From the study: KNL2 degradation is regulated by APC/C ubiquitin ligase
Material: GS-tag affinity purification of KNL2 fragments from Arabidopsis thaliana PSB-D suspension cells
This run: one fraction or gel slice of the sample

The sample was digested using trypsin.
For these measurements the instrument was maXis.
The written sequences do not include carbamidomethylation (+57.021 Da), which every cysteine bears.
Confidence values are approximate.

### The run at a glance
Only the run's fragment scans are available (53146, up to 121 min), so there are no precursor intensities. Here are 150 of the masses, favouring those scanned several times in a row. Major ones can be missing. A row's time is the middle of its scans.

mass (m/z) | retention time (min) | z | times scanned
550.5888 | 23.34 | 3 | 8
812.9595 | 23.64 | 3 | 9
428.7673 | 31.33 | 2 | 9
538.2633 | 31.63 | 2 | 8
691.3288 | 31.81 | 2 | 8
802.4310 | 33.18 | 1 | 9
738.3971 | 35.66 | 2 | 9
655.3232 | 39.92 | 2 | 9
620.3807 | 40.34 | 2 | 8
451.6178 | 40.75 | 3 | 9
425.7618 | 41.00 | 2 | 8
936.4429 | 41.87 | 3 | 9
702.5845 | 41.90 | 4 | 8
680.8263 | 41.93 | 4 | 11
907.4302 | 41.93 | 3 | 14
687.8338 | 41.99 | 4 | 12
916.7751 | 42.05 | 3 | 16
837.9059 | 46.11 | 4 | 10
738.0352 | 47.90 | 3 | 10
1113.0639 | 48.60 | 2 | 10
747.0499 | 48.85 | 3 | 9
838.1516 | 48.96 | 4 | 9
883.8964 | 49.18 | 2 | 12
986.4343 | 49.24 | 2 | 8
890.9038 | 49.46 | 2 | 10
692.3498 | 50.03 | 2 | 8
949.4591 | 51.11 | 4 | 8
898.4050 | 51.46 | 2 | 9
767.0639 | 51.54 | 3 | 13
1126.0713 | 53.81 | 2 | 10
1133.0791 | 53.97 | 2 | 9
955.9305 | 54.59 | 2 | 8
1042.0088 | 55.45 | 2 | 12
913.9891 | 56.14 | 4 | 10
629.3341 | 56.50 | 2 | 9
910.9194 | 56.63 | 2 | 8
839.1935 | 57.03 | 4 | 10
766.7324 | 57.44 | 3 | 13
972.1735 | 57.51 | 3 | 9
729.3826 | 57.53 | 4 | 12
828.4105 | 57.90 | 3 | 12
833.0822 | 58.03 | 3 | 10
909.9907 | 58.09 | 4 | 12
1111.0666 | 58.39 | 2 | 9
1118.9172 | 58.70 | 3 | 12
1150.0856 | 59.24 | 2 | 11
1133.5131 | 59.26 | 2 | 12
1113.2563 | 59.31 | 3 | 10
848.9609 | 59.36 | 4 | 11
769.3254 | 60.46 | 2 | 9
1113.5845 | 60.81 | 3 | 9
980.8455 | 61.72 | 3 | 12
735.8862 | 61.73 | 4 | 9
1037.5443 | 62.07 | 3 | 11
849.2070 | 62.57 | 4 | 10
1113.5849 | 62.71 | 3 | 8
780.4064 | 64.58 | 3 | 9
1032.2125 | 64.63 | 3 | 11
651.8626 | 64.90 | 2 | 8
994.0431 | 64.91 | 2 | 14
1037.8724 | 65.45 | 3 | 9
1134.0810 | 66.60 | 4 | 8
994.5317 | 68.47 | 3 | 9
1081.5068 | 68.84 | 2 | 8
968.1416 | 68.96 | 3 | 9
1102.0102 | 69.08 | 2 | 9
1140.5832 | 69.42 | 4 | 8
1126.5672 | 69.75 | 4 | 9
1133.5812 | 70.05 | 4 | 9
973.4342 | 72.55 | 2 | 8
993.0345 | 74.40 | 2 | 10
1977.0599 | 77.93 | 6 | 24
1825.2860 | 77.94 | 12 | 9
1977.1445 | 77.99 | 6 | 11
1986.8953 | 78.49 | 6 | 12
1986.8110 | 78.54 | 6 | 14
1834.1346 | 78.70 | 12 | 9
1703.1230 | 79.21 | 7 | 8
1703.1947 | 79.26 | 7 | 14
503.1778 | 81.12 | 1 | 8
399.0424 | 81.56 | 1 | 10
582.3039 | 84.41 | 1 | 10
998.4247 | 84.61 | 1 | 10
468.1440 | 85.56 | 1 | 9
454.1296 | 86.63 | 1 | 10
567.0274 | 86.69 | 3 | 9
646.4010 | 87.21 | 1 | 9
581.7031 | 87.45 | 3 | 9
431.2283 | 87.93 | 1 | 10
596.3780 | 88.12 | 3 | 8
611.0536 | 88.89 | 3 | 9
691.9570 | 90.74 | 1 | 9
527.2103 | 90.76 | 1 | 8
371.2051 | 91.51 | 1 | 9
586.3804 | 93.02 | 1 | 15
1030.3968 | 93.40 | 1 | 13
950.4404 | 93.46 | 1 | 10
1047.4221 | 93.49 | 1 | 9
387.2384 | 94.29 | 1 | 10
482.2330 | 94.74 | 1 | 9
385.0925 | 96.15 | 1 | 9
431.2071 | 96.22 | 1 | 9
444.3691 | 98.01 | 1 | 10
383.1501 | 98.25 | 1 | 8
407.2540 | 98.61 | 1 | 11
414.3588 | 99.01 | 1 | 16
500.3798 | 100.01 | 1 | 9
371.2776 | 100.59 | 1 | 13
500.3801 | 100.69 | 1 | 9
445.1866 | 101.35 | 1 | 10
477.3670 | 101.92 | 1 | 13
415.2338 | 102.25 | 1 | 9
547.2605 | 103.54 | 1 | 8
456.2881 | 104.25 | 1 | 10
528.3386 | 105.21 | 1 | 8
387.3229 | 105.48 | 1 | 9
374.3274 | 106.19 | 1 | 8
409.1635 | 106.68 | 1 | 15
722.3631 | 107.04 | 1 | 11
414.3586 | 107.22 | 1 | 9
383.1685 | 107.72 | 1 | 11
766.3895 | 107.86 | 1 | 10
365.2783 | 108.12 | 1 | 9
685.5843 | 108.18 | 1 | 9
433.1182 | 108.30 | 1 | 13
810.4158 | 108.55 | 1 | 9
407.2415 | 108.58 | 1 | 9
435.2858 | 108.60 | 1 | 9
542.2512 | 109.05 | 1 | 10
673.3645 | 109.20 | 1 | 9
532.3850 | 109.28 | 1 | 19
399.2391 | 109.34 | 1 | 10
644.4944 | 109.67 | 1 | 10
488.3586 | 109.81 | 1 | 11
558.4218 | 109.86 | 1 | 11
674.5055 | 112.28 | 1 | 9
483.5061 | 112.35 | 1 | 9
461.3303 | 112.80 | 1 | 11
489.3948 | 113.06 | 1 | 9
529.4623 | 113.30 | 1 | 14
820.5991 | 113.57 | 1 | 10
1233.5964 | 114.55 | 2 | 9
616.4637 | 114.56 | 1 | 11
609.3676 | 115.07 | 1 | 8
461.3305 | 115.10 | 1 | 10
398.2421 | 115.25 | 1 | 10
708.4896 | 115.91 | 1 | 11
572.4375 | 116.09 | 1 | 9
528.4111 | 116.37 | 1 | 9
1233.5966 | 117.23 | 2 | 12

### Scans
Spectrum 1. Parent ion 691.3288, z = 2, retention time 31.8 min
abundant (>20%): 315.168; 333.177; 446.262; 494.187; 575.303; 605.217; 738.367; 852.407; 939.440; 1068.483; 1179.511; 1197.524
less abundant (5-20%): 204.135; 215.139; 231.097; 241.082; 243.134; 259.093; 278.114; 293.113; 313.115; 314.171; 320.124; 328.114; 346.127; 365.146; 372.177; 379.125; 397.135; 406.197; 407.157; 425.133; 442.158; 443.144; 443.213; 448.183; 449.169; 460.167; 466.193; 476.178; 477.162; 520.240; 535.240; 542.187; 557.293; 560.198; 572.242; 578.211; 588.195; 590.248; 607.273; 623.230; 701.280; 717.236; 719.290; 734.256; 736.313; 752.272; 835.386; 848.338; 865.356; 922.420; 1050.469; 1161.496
Annotation: 939.440 = y8, 1197.524 = y10, 446.262 = y4, 1068.483 = y9, 738.367 = y6, 575.303 = y5, 333.177 = y3, 315.168 = y3-18, 852.407 = y7, 1179.511 = y10-18, 494.187 = int. ESNY, 557.293 = y5-18, 314.171 = b3, 241.082 = int. EE-18, 259.093 = int. EE, 1050.469 = y9-18, 243.134 = int. LE, 204.135 = y2, 407.157 = int. NYE, 215.139 = int. LE-28, 293.113 = int. YE, 328.114 = int. EES-18, 365.146 = int. SNY, 231.097 = int. EE-28, 406.197 = int. YEL, 372.177 = int. LEE, 443.213 = b4, 278.114 = int. NY, 1161.496 = b10-17, 460.167 = int. EESN, 346.127 = int. EES, 535.240 = int. YELE, 520.240 = int. NYEL, 922.420 = y8-17, 835.386 = y7-17
Peptide matches:
1. ALEESNYELEGK | firm
Protein: Keratin, type I cytoskeletal 10 (KRT10, P13645, Homo sapiens) (or a close relative), a common contaminant

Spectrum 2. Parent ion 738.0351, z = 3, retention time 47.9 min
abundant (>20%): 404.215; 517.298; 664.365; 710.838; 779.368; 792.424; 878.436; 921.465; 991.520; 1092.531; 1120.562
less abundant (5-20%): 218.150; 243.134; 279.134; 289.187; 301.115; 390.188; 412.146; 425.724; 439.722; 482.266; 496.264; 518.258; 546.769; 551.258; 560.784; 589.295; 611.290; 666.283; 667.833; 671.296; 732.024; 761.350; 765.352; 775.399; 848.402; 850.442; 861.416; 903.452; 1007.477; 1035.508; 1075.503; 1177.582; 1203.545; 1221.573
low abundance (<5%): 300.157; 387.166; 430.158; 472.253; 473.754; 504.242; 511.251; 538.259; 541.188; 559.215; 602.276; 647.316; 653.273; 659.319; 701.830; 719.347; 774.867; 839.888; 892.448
Annotation: 878.436 = b8, 404.215 = y4, 664.365 = y6, 991.520 = b9, 1092.531 = y10, 792.424 = y7, 517.298 = y5, 779.368 = b7, 1120.562 = b10, 710.838 = b13^2, 921.465 = y8, 439.722 = b8^2, 1221.573 = y11, 1075.503 = y10-17, 1035.508 = y9, 560.784 = b10^2, 775.399 = y7-17, 496.264 = b9^2, 732.024 = prec-18^3, 551.258 = b5, 218.150 = y2, 903.452 = y8-18, 289.187 = y3, 1177.582 = b11, 848.402 = b15^2, 390.188 = b7^2, 589.295 = b11^2, 611.290 = y11^2, 518.258 = y9^2, 850.442 = a8, 861.416 = b8-17, 546.769 = y10^2, 301.115 = int. EGN, 243.134 = int. LE, 667.833 = y12^2, 761.350 = b7-18, 504.242 = int. QFIN(deam), 839.888 = b15-17^2, 701.830 = b13-18^2, 659.319 = y12-17^2, 647.316 = b6-17, 430.158 = int. EGNE, 538.259 = y10-17^2, 774.867 = b14^2, 300.157 = b3
Peptide matches:
1. LGEHNIDVLEGNEQFIN(deam)AAK | firm
Protein: Trypsin (P00761, Sus scrofa), a common contaminant

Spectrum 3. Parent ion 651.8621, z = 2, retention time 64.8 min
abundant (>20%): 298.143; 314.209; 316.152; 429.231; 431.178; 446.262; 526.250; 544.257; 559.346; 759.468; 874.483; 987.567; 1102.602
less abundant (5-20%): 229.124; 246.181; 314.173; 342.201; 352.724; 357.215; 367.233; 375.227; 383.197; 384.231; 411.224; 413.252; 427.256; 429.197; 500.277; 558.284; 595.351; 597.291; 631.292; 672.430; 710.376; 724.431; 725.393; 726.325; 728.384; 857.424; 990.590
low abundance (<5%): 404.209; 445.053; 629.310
Annotation: 316.152 = b3, 874.483 = y8, 446.262 = y4, 559.346 = y5, 1102.602 = y10, 987.567 = y9, 759.468 = y7, 526.250 = b5-18, 431.178 = int. DLDS, 314.209 = int. SII, 429.231 = b4, 544.257 = b5, 298.143 = b3-18, 357.215 = y3-18, 672.430 = y6, 411.224 = b4-18, 375.227 = y3, 246.181 = y2, 342.201 = int. LDL, 314.173 = int. IAE, 427.256 = int. IIAE, 631.292 = b6
Peptide matches:
1. SLDLDSIIAEVK | firm
Protein: Keratin, type II cytoskeletal 1 (KRT1, P04264, Homo sapiens) (or a close relative), a common contaminant

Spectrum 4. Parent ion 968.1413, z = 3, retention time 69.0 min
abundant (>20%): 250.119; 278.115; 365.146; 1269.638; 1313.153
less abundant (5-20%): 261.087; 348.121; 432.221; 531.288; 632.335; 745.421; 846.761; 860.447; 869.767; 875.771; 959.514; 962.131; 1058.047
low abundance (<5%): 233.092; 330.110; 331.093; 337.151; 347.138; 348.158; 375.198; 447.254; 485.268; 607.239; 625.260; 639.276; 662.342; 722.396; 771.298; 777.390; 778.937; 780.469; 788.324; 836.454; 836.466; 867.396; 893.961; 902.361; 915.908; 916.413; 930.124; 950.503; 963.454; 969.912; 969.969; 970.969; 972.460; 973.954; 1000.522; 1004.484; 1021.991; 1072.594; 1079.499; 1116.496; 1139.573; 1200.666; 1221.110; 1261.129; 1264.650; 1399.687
Annotation: 278.115 = b2, 1269.638 = y22^2, 1313.153 = y23^2, 365.146 = b3, 250.119 = a2, 875.771 = y23^3, 846.761 = y22^3, 962.131 = prec-18^3, 959.514 = y9, 261.087 = b2-17, 1058.047 = y19^2, 432.221 = y4, 632.335 = y6, 860.447 = y8, 531.288 = y5, 348.121 = b3-17, 745.421 = y7, 1139.573 = y20^2, 893.961 = y16^2, 1221.110 = y21^2, 778.937 = y14^2, 375.198 = y3, 788.324 = b6, 963.454 = b16-18^2, 972.460 = b16^2, 930.124 = y24^3, 625.260 = b5, 1261.129 = y22-17^2, 1072.594 = y10, 347.138 = b3-18, 337.151 = a3, 722.396 = y13^2, 1021.991 = b17^2, 916.413 = b15^2 13C, 950.503 = y17^2, 771.298 = b6-17, 1200.666 = y11, 485.268 = int. LKDQ, 836.454 = y15^2, 639.276 = int. PYYNT, 1079.499 = b18^2, 1116.496 = b9, 915.908 = b15^2, 348.158 = int. YSP, 902.361 = b7
Peptide matches:
1. NYSPYYNTIDDLKDQIVDLTVGNNK | firm
Protein: Keratin, type I cytoskeletal 9 (KRT9, P35527, Homo sapiens) (or a close relative), a common contaminant

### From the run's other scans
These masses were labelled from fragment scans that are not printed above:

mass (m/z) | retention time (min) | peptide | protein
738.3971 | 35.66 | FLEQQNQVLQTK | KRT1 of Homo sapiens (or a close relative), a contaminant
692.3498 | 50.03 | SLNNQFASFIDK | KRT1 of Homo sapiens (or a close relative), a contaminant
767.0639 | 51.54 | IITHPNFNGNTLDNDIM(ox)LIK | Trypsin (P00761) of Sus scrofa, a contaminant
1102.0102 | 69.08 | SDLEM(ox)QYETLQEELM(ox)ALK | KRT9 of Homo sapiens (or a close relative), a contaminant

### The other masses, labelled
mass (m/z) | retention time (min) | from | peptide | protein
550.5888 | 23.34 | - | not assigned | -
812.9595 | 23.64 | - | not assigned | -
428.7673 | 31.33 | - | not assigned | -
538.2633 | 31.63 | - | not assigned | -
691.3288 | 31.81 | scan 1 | ALEESNYELEGK | KRT10 of Homo sapiens (or a close relative), a contaminant
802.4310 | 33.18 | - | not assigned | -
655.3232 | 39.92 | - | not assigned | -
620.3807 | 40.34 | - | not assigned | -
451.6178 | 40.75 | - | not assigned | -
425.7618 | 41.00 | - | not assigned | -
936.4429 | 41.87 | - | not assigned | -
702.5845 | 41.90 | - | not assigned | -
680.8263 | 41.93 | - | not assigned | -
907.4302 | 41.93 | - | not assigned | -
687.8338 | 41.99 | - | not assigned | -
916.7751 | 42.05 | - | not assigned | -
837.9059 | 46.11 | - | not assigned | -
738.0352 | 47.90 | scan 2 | LGEHNIDVLEGNEQFIN(deam)AAK | Trypsin (P00761) of Sus scrofa, a contaminant
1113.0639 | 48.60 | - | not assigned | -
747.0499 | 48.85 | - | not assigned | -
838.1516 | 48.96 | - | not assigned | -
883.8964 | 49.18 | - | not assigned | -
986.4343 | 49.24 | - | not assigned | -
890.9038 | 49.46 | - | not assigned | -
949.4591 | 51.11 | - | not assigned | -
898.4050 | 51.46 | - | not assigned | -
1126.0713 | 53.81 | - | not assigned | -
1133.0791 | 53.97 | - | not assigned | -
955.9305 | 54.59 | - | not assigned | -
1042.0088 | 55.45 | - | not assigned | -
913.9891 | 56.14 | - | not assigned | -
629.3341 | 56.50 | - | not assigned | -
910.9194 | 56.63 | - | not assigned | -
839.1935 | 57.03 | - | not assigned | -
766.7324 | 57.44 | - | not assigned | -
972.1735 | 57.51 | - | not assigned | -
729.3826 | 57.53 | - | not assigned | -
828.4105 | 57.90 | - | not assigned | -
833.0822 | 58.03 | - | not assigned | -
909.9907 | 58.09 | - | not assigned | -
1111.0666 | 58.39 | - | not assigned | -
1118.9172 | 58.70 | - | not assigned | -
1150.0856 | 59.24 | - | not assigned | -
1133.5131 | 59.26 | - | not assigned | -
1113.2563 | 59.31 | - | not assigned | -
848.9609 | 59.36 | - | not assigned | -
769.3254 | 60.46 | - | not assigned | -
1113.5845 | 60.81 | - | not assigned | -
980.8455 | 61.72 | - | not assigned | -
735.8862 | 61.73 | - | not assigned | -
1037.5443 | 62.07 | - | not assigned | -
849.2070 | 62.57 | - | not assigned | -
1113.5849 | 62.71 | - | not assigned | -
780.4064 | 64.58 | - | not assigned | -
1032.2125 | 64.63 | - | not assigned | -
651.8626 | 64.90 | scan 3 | SLDLDSIIAEVK | KRT1 of Homo sapiens (or a close relative), a contaminant
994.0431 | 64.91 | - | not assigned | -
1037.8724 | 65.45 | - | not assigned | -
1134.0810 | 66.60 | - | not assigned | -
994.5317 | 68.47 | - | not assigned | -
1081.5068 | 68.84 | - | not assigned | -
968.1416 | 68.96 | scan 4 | NYSPYYNTIDDLKDQIVDLTVGNNK | KRT9 of Homo sapiens (or a close relative), a contaminant
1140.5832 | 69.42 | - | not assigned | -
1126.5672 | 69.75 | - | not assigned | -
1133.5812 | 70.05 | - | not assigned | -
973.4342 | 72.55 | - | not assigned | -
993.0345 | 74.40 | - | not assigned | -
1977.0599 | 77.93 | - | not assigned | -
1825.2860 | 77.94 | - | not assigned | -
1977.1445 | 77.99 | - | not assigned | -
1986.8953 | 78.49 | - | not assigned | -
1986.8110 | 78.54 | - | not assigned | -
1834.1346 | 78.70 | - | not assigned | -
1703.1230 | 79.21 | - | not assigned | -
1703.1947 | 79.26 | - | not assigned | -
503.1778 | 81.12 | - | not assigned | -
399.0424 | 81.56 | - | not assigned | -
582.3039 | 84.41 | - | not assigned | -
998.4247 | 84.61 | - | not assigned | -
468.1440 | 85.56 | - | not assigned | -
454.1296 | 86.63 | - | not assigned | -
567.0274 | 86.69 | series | likely a PEG-type polymer or detergent, in a series 44.026 Da apart in neutral mass | -
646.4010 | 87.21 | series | likely a PEG-type polymer or detergent, in a series 44.026 Da apart in neutral mass | -
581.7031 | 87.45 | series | likely a PEG-type polymer or detergent, in a series 44.026 Da apart in neutral mass | -
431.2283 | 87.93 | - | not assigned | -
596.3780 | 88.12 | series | likely a PEG-type polymer or detergent, in a series 44.026 Da apart in neutral mass | -
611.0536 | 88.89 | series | likely a PEG-type polymer or detergent, in a series 44.026 Da apart in neutral mass | -
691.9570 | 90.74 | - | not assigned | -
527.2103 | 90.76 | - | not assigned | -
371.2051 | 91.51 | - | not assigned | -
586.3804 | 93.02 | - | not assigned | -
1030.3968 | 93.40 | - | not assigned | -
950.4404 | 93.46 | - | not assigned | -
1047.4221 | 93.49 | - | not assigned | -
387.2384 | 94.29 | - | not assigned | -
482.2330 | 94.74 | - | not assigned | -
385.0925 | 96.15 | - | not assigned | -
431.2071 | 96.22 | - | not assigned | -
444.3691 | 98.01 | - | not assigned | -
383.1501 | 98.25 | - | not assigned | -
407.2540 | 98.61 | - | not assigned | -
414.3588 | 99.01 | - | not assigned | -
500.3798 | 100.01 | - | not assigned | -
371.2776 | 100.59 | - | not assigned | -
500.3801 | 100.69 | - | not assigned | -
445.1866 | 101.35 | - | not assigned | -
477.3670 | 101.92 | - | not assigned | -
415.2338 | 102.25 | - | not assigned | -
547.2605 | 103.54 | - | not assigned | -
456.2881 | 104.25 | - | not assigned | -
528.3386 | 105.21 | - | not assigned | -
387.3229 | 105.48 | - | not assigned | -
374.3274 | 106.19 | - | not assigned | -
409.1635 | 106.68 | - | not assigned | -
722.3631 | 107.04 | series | likely a PEG-type polymer or detergent, in a series 44.026 Da apart in neutral mass | -
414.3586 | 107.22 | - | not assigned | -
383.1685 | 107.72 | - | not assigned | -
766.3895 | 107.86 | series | likely a PEG-type polymer or detergent, in a series 44.026 Da apart in neutral mass | -
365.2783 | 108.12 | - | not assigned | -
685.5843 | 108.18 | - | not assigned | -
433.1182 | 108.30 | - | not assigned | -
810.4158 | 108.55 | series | likely a PEG-type polymer or detergent, in a series 44.026 Da apart in neutral mass | -
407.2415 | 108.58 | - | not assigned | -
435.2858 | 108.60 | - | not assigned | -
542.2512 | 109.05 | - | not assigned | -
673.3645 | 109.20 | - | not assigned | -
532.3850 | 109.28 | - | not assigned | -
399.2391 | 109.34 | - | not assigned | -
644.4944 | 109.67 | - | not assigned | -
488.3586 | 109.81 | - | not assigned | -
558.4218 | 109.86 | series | likely a PEG-type polymer or detergent, in a series 44.026 Da apart in neutral mass | -
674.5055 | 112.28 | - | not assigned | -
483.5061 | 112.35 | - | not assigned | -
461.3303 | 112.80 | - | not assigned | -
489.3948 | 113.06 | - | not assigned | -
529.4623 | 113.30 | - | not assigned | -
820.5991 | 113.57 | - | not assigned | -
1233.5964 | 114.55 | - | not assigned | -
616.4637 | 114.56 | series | likely a PEG-type polymer or detergent, in a series 44.026 Da apart in neutral mass | -
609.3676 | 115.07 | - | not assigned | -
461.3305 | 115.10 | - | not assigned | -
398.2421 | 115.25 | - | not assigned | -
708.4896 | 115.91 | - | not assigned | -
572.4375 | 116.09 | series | likely a PEG-type polymer or detergent, in a series 44.026 Da apart in neutral mass | -
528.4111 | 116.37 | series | likely a PEG-type polymer or detergent, in a series 44.026 Da apart in neutral mass | -
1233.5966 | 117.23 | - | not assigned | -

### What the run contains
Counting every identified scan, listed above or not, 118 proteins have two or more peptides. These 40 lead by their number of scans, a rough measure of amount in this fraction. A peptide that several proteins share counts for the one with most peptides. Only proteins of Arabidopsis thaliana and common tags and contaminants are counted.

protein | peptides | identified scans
Beta-galactosidase (lacZ, P00722, Escherichia coli) | 8 | 176
Keratin, type II cytoskeletal 1 (KRT1, P04264, Homo sapiens), a common contaminant | 33 | 161
Trypsin (P00761, Sus scrofa), a common contaminant | 7 | 119
Keratin, type I cytoskeletal 10 (KRT10, P13645, Homo sapiens), a common contaminant | 24 | 117
Keratin, type I cytoskeletal 9 (KRT9, P35527, Homo sapiens), a common contaminant | 26 | 107
Keratin, type II cytoskeletal 2 epidermal (KRT2, P35908, Homo sapiens), a common contaminant | 21 | 63
Keratin, type I cytoskeletal 14 (KRT14, P02533, Homo sapiens), a common contaminant | 19 | 46
Albumin (ALB, P02768, Homo sapiens), a common contaminant | 19 | 45
Protein TIC110, chloroplastic (TIC110, Q8LPR9) | 22 | 39
Keratin, type II cytoskeletal 6A (KRT6A, P02538, Homo sapiens), a common contaminant | 16 | 35
Protein transport protein SEC31 homolog B (SEC31B, Q8L611) | 15 | 34
Keratin, type II cytoskeletal 5 (KRT5, P13647, Homo sapiens), a common contaminant | 10 | 30
Elongation factor 2 (LOS1, Q9ASR1) | 14 | 28
5-methyltetrahydropteroyltriglutamate--homocysteine methyltransferase 1 (MS1, O50008) | 10 | 27
Chaperone protein ClpC2, chloroplastic (CLPC2, Q9SXJ7) | 14 | 26
110 kDa U5 small nuclear ribonucleoprotein component CLO (CLO, Q9LNC5) | 9 | 26
Ribulose bisphosphate carboxylase large chain (rbcL, O03042) | 11 | 25
Protein MODIFIER OF SNC1 1 (MOS1, Q9SB63) | 11 | 24
Keratin, type I cytoskeletal 16 (KRT16, P08779, Homo sapiens), a common contaminant | 9 | 23
Eukaryotic translation initiation factor 3 subunit C (TIF3C1, O49160) | 9 | 18
Malate dehydrogenase 1, cytoplasmic (MDH1, P93819) | 7 | 18
Clathrin heavy chain 1 (CHC1, Q0WNJ6) | 8 | 16
Protein CLMP1 (CLMP1, O48802) | 7 | 16
Coatomer subunit alpha-1 (At1g62020, Q94A40) | 9 | 13
Coatomer subunit gamma (At4g34450, Q0WW26) | 9 | 12
Keratin, type I cytoskeletal 17 (KRT17, Q04695, Homo sapiens), a common contaminant | 6 | 12
SART-1 family protein DOT2 (DOT2, Q9LFE0) | 6 | 11
Coatomer subunit beta'-2 (At1g52360, Q9C827) | 5 | 11
Heat shock 70 kDa protein 1 (HSP70-1, P22953) | 7 | 10
2-oxoglutarate dehydrogenase, mitochondrial (At3g55410, F4IWV2) | 7 | 10
Similarity to transcription regulator (Q9FK48) | 6 | 10
Lactoylglutathione lyase GLX1 (GLX1, O65398) | 5 | 10
Glyceraldehyde-3-phosphate dehydrogenase GAPC2, cytosolic (GAPC2, Q9FX54) (or a close relative) | 4 | 10
Oxygen-evolving enhancer protein 3-1, chloroplastic (PSBQ1, Q9XFT3) | 4 | 10
SAP domain-containing protein (AXX17_At4g45060, A0A178V0X9) | 5 | 9
Tubulin beta-7 chain (TUBB7, P29515) (or a close relative) | 4 | 9
Alpha-S1-casein (CSN1S1, P02662, Bos taurus), a common contaminant | 4 | 8
Ubiquitin-like domain-containing protein (Q9FH07) | 4 | 8
Protein EXPORTIN 1A (XPO1, Q9SMV6) | 3 | 8
Phospholipase D alpha 1 (PLDALPHA1, Q38882) | 4 | 7